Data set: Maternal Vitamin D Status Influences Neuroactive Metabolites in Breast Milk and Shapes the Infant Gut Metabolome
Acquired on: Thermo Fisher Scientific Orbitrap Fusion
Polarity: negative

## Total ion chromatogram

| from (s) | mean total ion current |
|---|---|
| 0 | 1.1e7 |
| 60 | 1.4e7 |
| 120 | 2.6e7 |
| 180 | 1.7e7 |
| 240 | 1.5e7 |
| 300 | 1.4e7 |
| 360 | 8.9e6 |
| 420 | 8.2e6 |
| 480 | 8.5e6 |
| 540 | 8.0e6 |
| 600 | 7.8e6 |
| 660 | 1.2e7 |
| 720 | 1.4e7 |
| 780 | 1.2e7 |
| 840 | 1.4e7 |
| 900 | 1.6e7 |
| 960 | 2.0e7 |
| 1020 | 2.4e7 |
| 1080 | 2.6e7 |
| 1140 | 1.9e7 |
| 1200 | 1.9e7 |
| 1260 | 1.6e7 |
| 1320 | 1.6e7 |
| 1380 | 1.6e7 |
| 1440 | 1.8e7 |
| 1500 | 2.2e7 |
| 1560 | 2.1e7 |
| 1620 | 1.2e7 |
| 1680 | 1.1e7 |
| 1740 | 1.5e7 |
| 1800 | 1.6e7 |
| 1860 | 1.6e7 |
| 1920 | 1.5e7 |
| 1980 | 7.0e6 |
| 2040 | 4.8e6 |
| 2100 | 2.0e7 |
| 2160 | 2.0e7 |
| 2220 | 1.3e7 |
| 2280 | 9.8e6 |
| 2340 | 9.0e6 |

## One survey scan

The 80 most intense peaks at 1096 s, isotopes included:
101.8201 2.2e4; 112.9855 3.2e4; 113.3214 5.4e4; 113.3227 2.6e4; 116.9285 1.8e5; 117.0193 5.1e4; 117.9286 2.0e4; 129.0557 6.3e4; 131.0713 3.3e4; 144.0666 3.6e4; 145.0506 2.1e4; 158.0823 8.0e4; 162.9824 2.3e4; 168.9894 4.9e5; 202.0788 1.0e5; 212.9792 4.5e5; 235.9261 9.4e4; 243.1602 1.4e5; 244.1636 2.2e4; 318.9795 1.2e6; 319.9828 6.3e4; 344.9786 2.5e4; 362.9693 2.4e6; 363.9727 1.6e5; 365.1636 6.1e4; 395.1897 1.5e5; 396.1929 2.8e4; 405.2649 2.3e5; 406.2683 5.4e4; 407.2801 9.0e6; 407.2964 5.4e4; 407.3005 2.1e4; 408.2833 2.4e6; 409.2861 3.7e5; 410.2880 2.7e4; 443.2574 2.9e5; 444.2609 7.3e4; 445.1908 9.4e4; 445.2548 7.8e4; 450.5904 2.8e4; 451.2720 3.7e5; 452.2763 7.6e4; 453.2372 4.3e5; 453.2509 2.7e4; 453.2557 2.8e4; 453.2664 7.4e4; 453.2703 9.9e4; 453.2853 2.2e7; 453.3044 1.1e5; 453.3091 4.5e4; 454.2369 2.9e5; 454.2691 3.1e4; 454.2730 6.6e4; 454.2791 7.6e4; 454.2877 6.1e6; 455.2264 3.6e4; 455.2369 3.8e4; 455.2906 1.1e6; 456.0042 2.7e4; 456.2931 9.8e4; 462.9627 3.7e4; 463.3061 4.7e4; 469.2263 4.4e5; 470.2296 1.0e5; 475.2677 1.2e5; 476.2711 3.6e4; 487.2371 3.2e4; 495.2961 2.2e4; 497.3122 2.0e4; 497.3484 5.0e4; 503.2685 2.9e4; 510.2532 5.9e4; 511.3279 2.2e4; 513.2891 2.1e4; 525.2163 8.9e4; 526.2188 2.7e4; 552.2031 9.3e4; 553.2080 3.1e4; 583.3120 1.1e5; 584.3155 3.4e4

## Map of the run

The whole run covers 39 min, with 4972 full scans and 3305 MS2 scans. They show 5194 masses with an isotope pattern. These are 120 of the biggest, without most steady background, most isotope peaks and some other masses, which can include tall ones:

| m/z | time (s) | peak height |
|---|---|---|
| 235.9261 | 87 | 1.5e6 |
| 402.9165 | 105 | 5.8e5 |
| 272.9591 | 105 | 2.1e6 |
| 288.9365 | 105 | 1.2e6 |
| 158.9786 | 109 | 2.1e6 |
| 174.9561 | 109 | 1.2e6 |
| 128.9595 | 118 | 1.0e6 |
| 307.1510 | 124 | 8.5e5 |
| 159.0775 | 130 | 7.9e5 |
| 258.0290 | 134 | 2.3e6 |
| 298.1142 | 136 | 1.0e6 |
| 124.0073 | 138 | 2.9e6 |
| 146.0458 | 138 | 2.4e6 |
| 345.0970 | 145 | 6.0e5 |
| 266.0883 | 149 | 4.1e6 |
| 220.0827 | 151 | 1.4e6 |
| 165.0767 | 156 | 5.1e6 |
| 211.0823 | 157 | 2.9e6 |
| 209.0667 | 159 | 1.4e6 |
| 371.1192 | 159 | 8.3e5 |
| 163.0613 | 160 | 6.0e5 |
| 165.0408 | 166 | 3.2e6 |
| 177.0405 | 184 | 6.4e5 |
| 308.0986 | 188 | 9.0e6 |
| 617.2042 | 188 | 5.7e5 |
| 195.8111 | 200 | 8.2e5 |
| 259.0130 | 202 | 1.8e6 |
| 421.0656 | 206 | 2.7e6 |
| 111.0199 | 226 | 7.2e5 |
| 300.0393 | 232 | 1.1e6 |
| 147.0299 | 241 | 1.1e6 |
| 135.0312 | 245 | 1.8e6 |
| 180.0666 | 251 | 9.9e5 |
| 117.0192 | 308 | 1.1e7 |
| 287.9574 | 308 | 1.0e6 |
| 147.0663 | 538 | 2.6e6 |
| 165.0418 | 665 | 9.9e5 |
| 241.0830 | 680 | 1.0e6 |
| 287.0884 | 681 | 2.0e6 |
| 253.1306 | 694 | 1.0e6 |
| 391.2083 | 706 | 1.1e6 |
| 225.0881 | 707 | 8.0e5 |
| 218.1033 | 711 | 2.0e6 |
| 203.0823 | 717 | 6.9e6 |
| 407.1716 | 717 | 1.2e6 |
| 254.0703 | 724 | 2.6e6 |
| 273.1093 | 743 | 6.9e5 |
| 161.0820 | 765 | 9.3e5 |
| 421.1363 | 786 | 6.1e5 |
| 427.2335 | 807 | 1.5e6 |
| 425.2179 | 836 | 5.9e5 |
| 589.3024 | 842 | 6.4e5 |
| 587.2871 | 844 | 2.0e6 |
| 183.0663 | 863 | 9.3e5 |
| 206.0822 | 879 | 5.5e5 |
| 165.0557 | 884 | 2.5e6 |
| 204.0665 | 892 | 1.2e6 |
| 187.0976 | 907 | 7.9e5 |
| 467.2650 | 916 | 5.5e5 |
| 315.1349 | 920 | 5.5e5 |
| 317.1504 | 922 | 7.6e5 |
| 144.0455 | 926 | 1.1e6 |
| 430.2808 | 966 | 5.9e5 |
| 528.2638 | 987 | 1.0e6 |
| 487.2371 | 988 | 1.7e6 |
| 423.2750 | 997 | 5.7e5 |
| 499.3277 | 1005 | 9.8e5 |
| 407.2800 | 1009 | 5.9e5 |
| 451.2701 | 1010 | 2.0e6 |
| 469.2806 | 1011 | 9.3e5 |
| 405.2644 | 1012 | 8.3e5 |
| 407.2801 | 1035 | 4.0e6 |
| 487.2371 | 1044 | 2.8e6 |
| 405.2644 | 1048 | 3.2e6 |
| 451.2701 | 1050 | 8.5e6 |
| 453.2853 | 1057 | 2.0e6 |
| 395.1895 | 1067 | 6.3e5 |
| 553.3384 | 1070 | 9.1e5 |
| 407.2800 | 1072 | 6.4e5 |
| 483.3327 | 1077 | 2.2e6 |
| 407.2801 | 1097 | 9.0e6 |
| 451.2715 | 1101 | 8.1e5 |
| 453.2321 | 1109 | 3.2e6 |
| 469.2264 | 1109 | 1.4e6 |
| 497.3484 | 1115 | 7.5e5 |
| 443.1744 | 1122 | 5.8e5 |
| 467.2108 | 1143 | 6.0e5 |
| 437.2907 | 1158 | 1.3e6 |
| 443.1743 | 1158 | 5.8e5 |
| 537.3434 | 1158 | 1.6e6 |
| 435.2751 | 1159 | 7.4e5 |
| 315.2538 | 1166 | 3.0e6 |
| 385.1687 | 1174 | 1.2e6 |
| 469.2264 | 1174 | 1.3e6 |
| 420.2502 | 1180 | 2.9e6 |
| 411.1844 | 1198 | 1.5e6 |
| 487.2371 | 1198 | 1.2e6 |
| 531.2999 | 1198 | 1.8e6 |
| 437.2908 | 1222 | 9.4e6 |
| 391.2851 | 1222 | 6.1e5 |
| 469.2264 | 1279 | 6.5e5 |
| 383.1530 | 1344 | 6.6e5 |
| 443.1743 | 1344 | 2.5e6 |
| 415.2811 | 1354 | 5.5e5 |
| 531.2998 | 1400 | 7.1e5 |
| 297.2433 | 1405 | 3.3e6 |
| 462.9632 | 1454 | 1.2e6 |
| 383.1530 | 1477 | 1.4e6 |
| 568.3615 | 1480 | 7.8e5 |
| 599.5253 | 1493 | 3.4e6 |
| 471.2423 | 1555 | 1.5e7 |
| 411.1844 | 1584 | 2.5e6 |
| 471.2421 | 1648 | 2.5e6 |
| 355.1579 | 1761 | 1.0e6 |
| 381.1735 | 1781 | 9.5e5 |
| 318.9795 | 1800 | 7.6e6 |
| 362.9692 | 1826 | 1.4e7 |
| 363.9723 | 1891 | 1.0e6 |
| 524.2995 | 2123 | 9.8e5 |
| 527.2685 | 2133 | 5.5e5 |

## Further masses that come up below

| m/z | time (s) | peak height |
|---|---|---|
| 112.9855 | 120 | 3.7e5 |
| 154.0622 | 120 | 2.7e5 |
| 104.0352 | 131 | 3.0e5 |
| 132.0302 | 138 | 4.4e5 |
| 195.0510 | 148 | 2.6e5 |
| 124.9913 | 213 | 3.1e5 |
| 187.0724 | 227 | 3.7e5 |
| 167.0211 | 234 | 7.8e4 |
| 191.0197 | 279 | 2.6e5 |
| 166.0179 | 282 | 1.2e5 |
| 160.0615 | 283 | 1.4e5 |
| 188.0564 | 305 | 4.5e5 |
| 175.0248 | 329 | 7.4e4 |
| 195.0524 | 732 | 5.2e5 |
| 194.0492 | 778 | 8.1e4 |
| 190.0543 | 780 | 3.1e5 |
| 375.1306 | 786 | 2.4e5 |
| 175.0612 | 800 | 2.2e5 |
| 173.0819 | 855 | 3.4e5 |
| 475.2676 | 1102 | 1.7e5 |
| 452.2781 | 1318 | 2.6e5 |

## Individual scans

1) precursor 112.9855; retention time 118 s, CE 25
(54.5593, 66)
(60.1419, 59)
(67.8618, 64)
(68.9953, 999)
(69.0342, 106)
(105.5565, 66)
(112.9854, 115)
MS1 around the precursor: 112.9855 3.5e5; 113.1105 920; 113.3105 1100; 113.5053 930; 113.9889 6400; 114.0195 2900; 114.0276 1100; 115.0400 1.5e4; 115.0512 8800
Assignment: Likely Trifluoroacetic acid, O=C(O)C(F)(F)F (C2HF3O2, [M-H]-). A better scan would help confirm this. Confidence 0.77.
Assigned peaks:
  112.9854 C2F3O2- precursor
  68.9953 CF3- (loss of CO2)
Chance of each structure for C2HF3O2 [M-H]-:
  0.77 Trifluoroacetic acid, O=C(O)C(F)(F)F
  0.23 something else

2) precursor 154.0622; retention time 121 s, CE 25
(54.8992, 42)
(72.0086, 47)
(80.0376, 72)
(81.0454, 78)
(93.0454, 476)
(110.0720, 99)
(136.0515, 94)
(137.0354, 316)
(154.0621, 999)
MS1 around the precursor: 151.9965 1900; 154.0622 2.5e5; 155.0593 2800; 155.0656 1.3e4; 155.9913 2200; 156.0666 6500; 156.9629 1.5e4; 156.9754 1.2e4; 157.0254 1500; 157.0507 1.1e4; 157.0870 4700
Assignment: C6H9N3O2, seen as [M-H]-. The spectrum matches histidine, c1nc[nH]c1CC(N)C(=O)O (MSI level 2).
Assigned peaks:
  154.0621 C6H8N3O2- precursor
  137.0354 C6H5N2O2- (loss of NH3)
  136.0515 C6H6N3O- (loss of H2O)
  110.0720 C5H8N3- (loss of CO2)
  93.0454 C5H5N2- (loss of CH3NO2)
  81.0454 C4H5N2- from *Cc1cnc[nH]1
  80.0376 C4H4N2-•
  72.0086 C2H2NO2- (loss of C4H6N2)

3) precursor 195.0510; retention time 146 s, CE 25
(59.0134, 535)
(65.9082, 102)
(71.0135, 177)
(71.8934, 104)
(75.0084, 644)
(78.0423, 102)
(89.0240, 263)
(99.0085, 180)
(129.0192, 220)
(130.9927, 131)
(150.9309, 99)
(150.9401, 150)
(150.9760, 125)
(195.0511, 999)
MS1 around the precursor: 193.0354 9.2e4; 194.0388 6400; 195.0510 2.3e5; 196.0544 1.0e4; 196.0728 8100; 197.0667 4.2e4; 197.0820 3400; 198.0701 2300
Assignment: [M-H]- of C6H12O7. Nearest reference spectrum Gluconic acid, O=C(O)C(O)C(O)C(O)C(O)CO; the fit is partial, so an isomer is as likely.
Assigned peaks:
  195.0511 C6H11O7- precursor
  129.0192 C5H5O4-
  99.0085 C4H3O3-
  89.0240 C3H5O3- (loss of C3H6O4)
  75.0084 C2H3O3- (loss of C4H8O4)
  71.0135 C3H3O2- (loss of C3H8O5)
  59.0134 C2H3O2- (loss of C4H8O5)

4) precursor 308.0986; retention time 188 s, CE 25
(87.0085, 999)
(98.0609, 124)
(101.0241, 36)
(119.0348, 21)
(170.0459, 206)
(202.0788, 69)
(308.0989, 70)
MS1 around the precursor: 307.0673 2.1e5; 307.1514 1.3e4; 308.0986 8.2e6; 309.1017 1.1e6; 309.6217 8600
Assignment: N-acetylneuraminate, C11H19NO9, [M-H]-, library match (level 2). SMILES CC(=O)NC1C(O)CC(O)(C(=O)O)OC1C(O)C(O)CO Alternative with the same formula: Aceneuramic acid (CC(=O)NC(C(O)CC(=O)C(=O)O)C(O)C(O)C(O)CO).
Assigned peaks:
  308.0989 C11H18NO9- precursor
  170.0459 C7H8NO4- (loss of C4H10O5)
  119.0348 C4H7O4- (loss of C7H11NO5)
  101.0241 C4H5O3-
  98.0609 C5H8NO-
  87.0085 C3H3O3-

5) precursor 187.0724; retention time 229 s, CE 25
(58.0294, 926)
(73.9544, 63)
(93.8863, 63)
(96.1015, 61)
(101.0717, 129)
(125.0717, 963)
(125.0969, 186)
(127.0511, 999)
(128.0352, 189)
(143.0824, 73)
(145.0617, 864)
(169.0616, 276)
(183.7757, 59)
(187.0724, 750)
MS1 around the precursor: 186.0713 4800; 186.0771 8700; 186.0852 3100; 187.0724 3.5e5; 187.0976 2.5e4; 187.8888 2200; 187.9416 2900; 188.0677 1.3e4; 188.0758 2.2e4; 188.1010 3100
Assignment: [M-H]-, C7H12N2O4, CC(=O)NC(CCC(N)=O)C(=O)O, Aceglutamide [level 2].
Assigned peaks:
  187.0724 C7H11N2O4- precursor
  169.0616 C7H9N2O3- (loss of H2O)
  145.0617 C5H9N2O3- (loss of C2H2O)
  143.0824 C6H11N2O2- (loss of CO2)
  128.0352 C5H6NO3- (loss of C2H5NO)
  127.0511 C5H7N2O2- (loss of C2H4O2)
  125.0717 C6H9N2O- (loss of CH2O3)
  101.0717 C4H9N2O- (loss of C3H2O3)
  58.0294 C2H4NO- (loss of C5H7NO3)

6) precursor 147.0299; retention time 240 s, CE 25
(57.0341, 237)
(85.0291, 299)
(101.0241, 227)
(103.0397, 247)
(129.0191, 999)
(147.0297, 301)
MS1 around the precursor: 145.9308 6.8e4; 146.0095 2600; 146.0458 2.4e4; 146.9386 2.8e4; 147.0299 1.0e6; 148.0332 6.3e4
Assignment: Neutral formula C5H8O5 ([M-H]-); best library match 2-Hydroxyglutaric acid, SMILES O=C(O)CCC(O)C(=O)O. Alternative with the same formula: 3-Hydroxyglutaric acid (O=C(O)CC(O)CC(=O)O).
Assigned peaks:
  147.0297 C5H7O5- precursor
  129.0191 C5H5O4- (loss of H2O)
  103.0397 C4H7O3- (loss of CO2)
  101.0241 C4H5O3- (loss of CH2O2)
  85.0291 C4H5O2- (loss of CH2O3)
  57.0341 C3H5O- (loss of C2H2O4)

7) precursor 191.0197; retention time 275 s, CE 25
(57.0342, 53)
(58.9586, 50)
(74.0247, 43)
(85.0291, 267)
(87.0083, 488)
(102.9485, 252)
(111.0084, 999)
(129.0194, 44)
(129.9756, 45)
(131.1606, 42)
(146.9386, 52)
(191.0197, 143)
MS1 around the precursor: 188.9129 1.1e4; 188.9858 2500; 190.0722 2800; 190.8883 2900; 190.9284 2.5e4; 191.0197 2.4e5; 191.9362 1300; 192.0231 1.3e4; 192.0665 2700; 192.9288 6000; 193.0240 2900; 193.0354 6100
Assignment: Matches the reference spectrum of Citric acid. Formula C6H8O7, ion [M-H]-, structure O=C(O)CC(O)(CC(=O)O)C(=O)O.
Assigned peaks:
  191.0197 C6H7O7- precursor
  129.0194 C5H5O4- (loss of CH2O3)
  111.0084 C5H3O3- (loss of CH4O4)
  87.0083 C3H3O3- (loss of C3H4O4)
  85.0291 C4H5O2- (loss of C2H2O5)
  57.0342 C3H5O- (loss of C3H2O6)

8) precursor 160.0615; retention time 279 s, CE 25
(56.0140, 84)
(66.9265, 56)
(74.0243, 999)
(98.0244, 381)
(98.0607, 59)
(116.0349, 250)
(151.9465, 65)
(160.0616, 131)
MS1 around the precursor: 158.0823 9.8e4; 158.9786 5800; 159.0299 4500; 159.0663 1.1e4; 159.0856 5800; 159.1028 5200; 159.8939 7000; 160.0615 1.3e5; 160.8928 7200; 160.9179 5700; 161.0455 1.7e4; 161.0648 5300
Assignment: Likely N-acetyl-threonine, CC(=O)NC(C(=O)O)C(C)O (C6H11NO4, [M-H]-). Confidence 0.73.
Assigned peaks:
  160.0616 C6H10NO4- precursor
  116.0349 C4H6NO3- (loss of C2H4O)
  98.0607 C5H8NO- (loss of CH2O3)
  98.0244 C4H4NO2- (loss of C2H6O2)
  74.0243 C2H4NO2- glycinate
  56.0140 C2H2NO- (loss of C4H8O3)
Chance of each structure for C6H11NO4 [M-H]-:
  0.73 N-acetyl-threonine, CC(=O)NC(C(=O)O)C(C)O
  0.27 something else

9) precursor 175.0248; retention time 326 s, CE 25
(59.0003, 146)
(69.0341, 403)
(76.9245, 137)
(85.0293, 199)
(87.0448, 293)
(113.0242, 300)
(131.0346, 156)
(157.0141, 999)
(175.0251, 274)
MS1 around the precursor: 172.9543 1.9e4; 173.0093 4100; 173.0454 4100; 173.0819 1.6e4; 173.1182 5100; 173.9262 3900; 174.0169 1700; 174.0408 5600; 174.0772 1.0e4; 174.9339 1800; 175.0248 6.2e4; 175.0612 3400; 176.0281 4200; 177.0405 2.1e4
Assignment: C6H8O6, seen as [M-H]-. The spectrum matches Tricarballylic acid, O=C(O)CC(CC(=O)O)C(=O)O (MSI level 2). Isomers are not excluded.
Assigned peaks:
  175.0251 C6H7O6- precursor
  157.0141 C6H5O5- (loss of H2O)
  131.0346 C5H7O4- (loss of CO2)
  113.0242 C5H5O3- (loss of CH2O3)
  87.0448 C4H7O2- (loss of C2O4)
  85.0293 C4H5O2- (loss of C2H2O4)
  69.0341 C4H5O- (loss of C2H2O5)

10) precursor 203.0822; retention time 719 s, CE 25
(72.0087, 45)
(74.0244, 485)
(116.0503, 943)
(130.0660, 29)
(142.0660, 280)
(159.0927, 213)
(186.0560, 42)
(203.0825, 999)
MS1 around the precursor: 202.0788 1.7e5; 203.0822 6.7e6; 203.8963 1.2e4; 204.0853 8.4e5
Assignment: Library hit: Tryptophan; C11H12N2O2; [M-H]-; NC(Cc1c[nH]c2ccccc12)C(=O)O.
Assigned peaks:
  203.0825 C11H11N2O2- precursor
  186.0560 C11H8NO2- (loss of NH3)
  159.0927 C10H11N2- (loss of CO2)
  142.0660 C10H8N- (loss of CH3NO2)
  116.0503 C8H6N- from *c1c[nH]c2ccccc12
  74.0244 C2H4NO2- glycinate
  72.0087 C2H2NO2- (loss of C9H9N)

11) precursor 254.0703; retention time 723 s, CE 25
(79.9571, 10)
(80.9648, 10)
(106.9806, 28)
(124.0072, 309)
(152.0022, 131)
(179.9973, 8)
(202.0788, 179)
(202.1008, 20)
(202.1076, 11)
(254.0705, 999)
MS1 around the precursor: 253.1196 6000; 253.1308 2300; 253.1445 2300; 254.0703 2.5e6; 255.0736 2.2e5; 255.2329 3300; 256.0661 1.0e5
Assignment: Tentatively CC(C)(CO)C(O)C(=O)NCCS(=O)(=O)O (C8H17NO6S, [M-H]-). Confidence 0.50.
Assigned peaks:
  254.0705 C8H16NO6S- precursor
  152.0022 C3H6NO4S- (loss of C5H10O2)
  124.0072 C2H6NO3S- (loss of C6H10O3)
  106.9806 C2H3O3S- (loss of C6H13NO3)
Chance of each structure for C8H17NO6S [M-H]-:
  0.50 CC(C)(CO)C(O)C(=O)NCCS(=O)(=O)O
  0.50 something else

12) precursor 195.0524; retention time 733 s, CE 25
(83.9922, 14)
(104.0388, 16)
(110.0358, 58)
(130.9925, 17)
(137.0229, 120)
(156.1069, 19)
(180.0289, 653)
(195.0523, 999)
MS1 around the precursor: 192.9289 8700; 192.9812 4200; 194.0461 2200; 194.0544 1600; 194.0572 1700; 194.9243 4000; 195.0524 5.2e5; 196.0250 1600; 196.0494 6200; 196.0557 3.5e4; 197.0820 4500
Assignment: Tentatively 1,7-dimethyluric acid, Cn1c(=O)[nH]c2[nH]c(=O)n(C)c2c1=O (C7H8N4O3, [M-H]-). Confidence 0.58.
Assigned peaks:
  195.0523 C7H7N4O3- precursor
  180.0289 C6H4N4O3-•
  137.0229 C5H3N3O2-•
  110.0358 C4H4N3O- (loss of C3H3NO2)
Chance of each structure for C7H8N4O3 [M-H]-:
  0.58 1,7-dimethyluric acid, Cn1c(=O)[nH]c2[nH]c(=O)n(C)c2c1=O
  0.07 6,8-dihydroxy-3,7-dimethylpurin-2-one, Cn1c(=O)[nH]c(=O)c2c1[nH]c(=O)n2C
  0.05 1,3-dimethyluric acid, Cn1c(=O)c2[nH]c(=O)[nH]c2n(C)c1=O
  0.30 something else

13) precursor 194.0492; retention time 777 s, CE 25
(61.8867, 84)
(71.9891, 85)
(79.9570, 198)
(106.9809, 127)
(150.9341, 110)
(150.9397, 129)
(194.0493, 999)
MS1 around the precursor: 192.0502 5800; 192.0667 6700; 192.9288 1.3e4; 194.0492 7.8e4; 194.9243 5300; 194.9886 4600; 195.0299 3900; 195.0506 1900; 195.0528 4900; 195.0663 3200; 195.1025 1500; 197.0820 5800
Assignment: Tentatively MES, O=S(=O)(O)CCN1CCOCC1 (C6H13NO4S, [M-H]-).

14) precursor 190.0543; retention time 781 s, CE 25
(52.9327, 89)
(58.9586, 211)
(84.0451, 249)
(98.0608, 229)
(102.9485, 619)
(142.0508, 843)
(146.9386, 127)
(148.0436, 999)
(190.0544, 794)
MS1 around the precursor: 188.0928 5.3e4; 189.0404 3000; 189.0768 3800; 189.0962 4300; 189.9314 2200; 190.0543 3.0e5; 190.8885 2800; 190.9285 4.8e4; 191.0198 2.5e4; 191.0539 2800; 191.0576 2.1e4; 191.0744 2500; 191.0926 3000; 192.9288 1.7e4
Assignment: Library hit: N-acetyl-dl-methionine; C7H13NO3S; [M-H]-; OC(=O)C(CCSC)NC(C)=O.
Assigned peaks:
  190.0544 C7H12NO3S- precursor
  148.0436 C5H10NO2S- (loss of C2H2O)
  142.0508 C6H8NO3- (loss of CH4S)
  98.0608 C5H8NO- (loss of C2H4O2S)
  84.0451 C4H6NO- (loss of C3H6O2S)

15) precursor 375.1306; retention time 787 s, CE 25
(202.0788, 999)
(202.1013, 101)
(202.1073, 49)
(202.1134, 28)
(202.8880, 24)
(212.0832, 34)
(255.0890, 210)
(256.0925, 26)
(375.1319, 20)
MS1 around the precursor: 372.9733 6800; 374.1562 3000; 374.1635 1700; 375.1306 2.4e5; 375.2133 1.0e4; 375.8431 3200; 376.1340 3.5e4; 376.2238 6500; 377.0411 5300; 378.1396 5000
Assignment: Tentatively Riboflavin, Cc1cc2nc3c(=O)[nH]c(=O)nc-3n(CC(O)C(O)C(O)CO)c2cc1C (C17H20N4O6, [M-H]-). Confidence 0.64. Likely class: Pteridines and derivatives. This ion alone may not settle the call.
Assigned peaks:
  375.1319 C17H19N4O6- precursor
  255.0890 C13H11N4O2- (loss of C4H8O4)

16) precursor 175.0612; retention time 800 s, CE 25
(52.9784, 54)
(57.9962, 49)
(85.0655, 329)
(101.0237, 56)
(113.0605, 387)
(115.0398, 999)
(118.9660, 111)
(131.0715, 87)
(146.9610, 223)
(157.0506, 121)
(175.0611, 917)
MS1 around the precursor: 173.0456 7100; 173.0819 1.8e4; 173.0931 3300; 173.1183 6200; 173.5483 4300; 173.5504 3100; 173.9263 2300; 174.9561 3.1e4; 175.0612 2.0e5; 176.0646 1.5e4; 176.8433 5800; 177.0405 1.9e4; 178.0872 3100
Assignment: [M-H]- of 2-Isopropylmalic acid (C7H12O5); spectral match. CC(C)C(O)(CC(=O)O)C(=O)O A positional isomer or stereoisomer could give the same spectrum.
Assigned peaks:
  175.0611 C7H11O5- precursor
  157.0506 C7H9O4- (loss of H2O)
  131.0715 C6H11O3- (loss of CO2)
  115.0398 C5H7O3- from *C(O)(C(=O)O)C(C)C
  113.0605 C6H9O2- (loss of CH2O3)
  85.0655 C5H9O- (loss of C2H2O4)

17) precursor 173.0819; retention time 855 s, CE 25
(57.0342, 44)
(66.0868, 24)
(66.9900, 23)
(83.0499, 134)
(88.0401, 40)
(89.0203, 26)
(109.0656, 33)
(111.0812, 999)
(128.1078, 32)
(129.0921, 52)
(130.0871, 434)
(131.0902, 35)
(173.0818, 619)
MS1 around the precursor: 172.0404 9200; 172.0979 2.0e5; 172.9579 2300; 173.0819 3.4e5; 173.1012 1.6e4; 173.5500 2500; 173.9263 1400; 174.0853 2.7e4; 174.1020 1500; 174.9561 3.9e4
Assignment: Likely Suberic acid, O=C(O)CCCCCCC(=O)O (C8H14O4, [M-H]-). Confidence 0.78.
Assigned peaks:
  173.0818 C8H13O4- precursor
  129.0921 C7H13O2- (loss of CO2)
  111.0812 C7H11O- (loss of CH2O3)
  83.0499 C5H7O- (loss of C3H6O3)
  57.0342 C3H5O- (loss of C5H8O3)
Chance of each structure for C8H14O4 [M-H]-:
  0.78 Suberic acid, O=C(O)CCCCCCC(=O)O
  0.22 something else

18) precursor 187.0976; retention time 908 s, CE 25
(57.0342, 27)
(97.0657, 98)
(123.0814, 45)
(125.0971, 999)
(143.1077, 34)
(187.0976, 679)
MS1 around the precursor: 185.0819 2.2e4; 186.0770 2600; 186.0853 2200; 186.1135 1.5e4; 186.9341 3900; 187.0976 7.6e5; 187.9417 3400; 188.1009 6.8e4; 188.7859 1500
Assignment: Neutral formula C9H16O4 ([M-H]-); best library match Azelaic acid, SMILES O=C(O)CCCCCCCC(=O)O. Shorthand FA 9:1;O2. Isomers are not excluded.
Assigned peaks:
  187.0976 C9H15O4- precursor
  143.1077 C8H15O2- (loss of CO2)
  125.0971 C8H13O- (loss of CH2O3)
  123.0814 C8H11O- (loss of CH2O2 + H2O)
  97.0657 C6H9O- (loss of C3H6O3)
  57.0342 C3H5O- (loss of C6H10O3)

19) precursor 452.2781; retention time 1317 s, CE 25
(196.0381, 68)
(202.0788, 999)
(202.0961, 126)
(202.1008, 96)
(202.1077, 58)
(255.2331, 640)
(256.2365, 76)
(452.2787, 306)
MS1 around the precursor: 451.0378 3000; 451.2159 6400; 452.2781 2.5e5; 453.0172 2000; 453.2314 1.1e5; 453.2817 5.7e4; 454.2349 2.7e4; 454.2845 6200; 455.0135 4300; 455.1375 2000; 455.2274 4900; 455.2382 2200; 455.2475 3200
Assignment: [M-H]- of LPE 16:0, C21H44NO7P (rule-based lipid annotation).
Assigned peaks:
  452.2787 C21H43NO7P- precursor
  255.2331 C16H31O2- (loss of C5H12NO5P)
  196.0381 C5H11NO5P-

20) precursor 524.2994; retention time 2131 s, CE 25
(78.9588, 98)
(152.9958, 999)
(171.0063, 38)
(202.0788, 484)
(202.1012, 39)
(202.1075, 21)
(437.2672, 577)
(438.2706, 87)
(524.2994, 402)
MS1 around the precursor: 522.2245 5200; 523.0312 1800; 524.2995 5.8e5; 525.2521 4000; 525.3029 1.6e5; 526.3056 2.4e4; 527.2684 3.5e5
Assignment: Level 3: C24H48NO9P | [M-H]- | LPS 18:0 or isomer.
Assigned peaks:
  524.2994 C24H47NO9P- precursor
  437.2672 C21H42O7P- (loss of C3H5NO2)
  171.0063 C3H8O6P-
  152.9958 C3H6O5P-
  78.9588 O3P-

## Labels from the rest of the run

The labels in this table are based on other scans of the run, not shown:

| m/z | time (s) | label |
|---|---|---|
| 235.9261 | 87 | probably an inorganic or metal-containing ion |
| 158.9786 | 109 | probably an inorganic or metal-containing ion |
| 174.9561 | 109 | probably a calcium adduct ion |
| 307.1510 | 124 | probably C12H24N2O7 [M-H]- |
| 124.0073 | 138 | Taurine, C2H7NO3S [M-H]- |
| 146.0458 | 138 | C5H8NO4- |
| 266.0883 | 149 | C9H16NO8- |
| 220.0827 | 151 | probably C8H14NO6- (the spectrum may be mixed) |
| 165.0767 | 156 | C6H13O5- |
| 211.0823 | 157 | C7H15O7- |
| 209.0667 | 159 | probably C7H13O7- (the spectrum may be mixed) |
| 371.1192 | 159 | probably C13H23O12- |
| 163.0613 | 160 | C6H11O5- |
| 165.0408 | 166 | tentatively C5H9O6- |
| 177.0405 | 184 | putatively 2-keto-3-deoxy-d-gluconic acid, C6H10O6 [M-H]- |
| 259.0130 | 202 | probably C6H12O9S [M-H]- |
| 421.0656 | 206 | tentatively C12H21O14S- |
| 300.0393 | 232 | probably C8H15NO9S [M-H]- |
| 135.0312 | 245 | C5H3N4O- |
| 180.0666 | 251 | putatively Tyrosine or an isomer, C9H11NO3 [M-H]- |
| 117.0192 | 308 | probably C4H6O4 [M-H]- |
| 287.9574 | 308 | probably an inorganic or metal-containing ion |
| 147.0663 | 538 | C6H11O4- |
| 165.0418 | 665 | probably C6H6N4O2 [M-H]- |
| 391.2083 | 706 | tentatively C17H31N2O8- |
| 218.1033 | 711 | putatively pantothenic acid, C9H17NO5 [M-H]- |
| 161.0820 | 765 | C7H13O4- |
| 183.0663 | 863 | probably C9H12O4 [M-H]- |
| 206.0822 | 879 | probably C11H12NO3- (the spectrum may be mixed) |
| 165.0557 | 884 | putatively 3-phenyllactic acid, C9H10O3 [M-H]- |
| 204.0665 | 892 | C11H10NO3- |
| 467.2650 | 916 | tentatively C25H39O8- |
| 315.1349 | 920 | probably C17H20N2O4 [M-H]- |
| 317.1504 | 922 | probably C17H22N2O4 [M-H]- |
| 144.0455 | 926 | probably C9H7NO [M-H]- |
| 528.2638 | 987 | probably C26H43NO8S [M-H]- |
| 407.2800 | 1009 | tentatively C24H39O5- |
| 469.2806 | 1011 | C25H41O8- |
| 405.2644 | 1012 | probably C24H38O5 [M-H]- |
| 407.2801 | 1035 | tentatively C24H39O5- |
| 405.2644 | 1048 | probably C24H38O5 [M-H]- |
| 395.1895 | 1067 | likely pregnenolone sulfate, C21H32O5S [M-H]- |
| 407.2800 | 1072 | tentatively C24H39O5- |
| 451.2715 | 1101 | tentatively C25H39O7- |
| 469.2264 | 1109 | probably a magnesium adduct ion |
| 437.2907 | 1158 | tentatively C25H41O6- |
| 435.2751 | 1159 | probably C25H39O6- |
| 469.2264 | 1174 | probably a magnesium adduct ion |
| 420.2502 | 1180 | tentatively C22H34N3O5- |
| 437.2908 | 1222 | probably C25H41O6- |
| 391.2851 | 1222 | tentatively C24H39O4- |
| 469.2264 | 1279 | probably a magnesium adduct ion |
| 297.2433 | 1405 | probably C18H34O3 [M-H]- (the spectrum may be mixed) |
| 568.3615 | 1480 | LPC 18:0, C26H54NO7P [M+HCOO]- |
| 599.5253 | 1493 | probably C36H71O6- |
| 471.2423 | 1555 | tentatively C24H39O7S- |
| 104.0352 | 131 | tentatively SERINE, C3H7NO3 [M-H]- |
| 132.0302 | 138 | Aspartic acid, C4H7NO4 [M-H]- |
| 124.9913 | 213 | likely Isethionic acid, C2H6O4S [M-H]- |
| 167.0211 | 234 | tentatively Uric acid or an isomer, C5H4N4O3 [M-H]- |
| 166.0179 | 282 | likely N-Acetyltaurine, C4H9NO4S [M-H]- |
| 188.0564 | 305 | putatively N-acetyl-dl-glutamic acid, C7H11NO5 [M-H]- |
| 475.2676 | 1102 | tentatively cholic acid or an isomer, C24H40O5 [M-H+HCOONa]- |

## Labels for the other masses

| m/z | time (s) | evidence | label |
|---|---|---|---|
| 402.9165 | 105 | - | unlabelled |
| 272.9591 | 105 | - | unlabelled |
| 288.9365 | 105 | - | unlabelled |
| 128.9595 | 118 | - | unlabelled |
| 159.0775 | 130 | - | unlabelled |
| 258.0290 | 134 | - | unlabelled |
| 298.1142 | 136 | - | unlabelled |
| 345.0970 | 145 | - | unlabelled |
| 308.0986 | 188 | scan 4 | putatively N-acetylneuraminate or an isomer, C11H19NO9 [M-H]- |
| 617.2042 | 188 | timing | probably [2M-H]- of the molecule that gives 308.0986 (putatively N-acetylneuraminate or an isomer) |
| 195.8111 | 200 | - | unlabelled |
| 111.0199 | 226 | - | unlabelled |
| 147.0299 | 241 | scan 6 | putatively 2-Hydroxyglutaric acid or an isomer, C5H8O5 [M-H]- |
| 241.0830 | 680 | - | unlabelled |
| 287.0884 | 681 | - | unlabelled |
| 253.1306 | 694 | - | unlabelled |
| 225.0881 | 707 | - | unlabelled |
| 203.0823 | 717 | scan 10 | putatively Tryptophan, C11H12N2O2 [M-H]- |
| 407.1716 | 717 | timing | probably [2M-H]- of the molecule that gives 203.0823 (putatively Tryptophan) |
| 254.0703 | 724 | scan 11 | tentatively CC(C)(CO)C(O)C(=O)NCCS(=O)(=O)O, C8H17NO6S [M-H]- |
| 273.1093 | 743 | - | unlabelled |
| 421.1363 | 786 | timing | probably [M+HCOO]- of the molecule that gives 375.1306 (tentatively Riboflavin) |
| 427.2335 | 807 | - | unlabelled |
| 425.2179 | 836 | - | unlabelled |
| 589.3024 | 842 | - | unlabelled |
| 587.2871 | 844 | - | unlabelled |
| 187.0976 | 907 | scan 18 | putatively Azelaic acid, C9H16O4 [M-H]- |
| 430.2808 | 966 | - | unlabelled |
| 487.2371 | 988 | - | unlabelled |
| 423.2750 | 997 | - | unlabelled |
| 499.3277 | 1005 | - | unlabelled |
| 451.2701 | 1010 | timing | probably [M+HCOO]- of the molecule that gives 405.2644 (C24H38O5) |
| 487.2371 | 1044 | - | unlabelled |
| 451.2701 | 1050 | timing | probably [M+HCOO]- of the molecule that gives 405.2644 (C24H38O5) |
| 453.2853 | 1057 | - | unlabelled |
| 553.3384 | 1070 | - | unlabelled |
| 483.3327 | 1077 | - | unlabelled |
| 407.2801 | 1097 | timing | probably [M-H]- of the molecule that gives 475.2676 (tentatively cholic acid or an isomer) |
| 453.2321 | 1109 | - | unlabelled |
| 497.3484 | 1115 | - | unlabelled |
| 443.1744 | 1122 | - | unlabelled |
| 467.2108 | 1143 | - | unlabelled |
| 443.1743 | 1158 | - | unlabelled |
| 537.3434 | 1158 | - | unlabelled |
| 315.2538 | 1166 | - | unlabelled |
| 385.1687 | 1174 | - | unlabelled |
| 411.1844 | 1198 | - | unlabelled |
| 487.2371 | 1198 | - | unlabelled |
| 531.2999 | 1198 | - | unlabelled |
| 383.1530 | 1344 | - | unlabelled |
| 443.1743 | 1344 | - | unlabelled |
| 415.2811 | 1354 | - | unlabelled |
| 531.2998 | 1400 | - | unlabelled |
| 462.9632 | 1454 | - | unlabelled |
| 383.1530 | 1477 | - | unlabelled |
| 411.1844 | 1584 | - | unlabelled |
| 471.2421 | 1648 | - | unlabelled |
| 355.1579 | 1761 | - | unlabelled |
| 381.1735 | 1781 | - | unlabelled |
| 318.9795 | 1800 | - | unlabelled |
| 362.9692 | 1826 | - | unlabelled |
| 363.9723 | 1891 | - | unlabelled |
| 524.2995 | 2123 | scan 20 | tentatively LPS 18:0 or an isomer, C24H48NO9P [M-H]- |
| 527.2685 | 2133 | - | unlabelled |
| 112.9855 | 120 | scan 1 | likely Trifluoroacetic acid, C2HF3O2 [M-H]-, usually a lab contaminant |
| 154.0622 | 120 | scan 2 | putatively histidine, C6H9N3O2 [M-H]- |
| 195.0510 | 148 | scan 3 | tentatively Gluconic acid or an isomer, C6H12O7 [M-H]- |
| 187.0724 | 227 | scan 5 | putatively Aceglutamide, C7H12N2O4 [M-H]- |
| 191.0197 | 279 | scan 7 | putatively Citric acid, C6H8O7 [M-H]- |
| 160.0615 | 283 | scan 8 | likely N-acetyl-threonine, C6H11NO4 [M-H]- |
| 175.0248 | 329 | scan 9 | putatively Tricarballylic acid, C6H8O6 [M-H]- |
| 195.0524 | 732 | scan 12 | tentatively 1,7-dimethyluric acid, C7H8N4O3 [M-H]- |
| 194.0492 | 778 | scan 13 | tentatively MES, C6H13NO4S [M-H]-, usually a lab contaminant |
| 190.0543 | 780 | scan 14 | putatively N-acetyl-dl-methionine, C7H13NO3S [M-H]- |
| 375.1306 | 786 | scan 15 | tentatively Riboflavin, C17H20N4O6 [M-H]- |
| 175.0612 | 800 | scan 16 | putatively 2-Isopropylmalic acid, C7H12O5 [M-H]- |
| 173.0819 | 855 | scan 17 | likely Suberic acid, C8H14O4 [M-H]- |
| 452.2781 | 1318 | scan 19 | LPE 16:0, C21H44NO7P [M-H]- |

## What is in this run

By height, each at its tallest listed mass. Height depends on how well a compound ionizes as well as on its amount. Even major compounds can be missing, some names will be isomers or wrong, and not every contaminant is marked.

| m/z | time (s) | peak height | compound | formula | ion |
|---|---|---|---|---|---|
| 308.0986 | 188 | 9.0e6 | putatively N-acetylneuraminate or an isomer | C11H19NO9 | [M-H]- |
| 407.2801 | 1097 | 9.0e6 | tentatively cholic acid or an isomer | C24H40O5 | probably [M-H]- |
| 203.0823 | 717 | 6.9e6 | putatively Tryptophan | C11H12N2O2 | [M-H]- |
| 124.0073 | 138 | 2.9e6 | Taurine | C2H7NO3S | [M-H]- |
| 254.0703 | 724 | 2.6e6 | tentatively CC(C)(CO)C(O)C(=O)NCCS(=O)(=O)O | C8H17NO6S | [M-H]- |
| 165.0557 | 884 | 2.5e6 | putatively 3-phenyllactic acid | C9H10O3 | [M-H]- |
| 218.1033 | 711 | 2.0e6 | putatively pantothenic acid | C9H17NO5 | [M-H]- |
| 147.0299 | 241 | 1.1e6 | putatively 2-Hydroxyglutaric acid or an isomer | C5H8O5 | [M-H]- |
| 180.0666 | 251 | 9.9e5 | putatively Tyrosine or an isomer | C9H11NO3 | [M-H]- |
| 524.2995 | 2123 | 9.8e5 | tentatively LPS 18:0 or an isomer | C24H48NO9P | [M-H]- |
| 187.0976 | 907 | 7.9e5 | putatively Azelaic acid | C9H16O4 | [M-H]- |
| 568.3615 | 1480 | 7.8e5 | LPC 18:0 | C26H54NO7P | [M+HCOO]- |
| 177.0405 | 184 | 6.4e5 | putatively 2-keto-3-deoxy-d-gluconic acid | C6H10O6 | [M-H]- |
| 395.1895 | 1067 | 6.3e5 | likely pregnenolone sulfate | C21H32O5S | [M-H]- |
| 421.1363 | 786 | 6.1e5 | tentatively Riboflavin | C17H20N4O6 | probably [M+HCOO]- |
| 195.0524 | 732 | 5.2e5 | tentatively 1,7-dimethyluric acid | C7H8N4O3 | [M-H]- |
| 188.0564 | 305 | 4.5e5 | putatively N-acetyl-dl-glutamic acid | C7H11NO5 | [M-H]- |
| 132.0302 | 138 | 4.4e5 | Aspartic acid | C4H7NO4 | [M-H]- |
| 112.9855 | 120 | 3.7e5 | likely Trifluoroacetic acid, usually a lab contaminant | C2HF3O2 | [M-H]- |
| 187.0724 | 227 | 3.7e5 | putatively Aceglutamide | C7H12N2O4 | [M-H]- |
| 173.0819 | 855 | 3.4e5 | likely Suberic acid | C8H14O4 | [M-H]- |
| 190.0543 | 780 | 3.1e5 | putatively N-acetyl-dl-methionine | C7H13NO3S | [M-H]- |
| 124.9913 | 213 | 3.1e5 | likely Isethionic acid | C2H6O4S | [M-H]- |
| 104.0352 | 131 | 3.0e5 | tentatively SERINE | C3H7NO3 | [M-H]- |
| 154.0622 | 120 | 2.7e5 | putatively histidine | C6H9N3O2 | [M-H]- |
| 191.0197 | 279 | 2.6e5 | putatively Citric acid | C6H8O7 | [M-H]- |
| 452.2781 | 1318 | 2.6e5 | LPE 16:0 | C21H44NO7P | [M-H]- |
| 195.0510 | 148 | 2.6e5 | tentatively Gluconic acid or an isomer | C6H12O7 | [M-H]- |
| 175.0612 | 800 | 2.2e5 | putatively 2-Isopropylmalic acid | C7H12O5 | [M-H]- |
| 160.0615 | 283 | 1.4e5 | likely N-acetyl-threonine | C6H11NO4 | [M-H]- |
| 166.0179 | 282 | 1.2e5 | likely N-Acetyltaurine | C4H9NO4S | [M-H]- |
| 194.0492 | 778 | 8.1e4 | tentatively MES, usually a lab contaminant | C6H13NO4S | [M-H]- |
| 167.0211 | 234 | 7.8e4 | tentatively Uric acid or an isomer | C5H4N4O3 | [M-H]- |
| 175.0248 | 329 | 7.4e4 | putatively Tricarballylic acid | C6H8O6 | [M-H]- |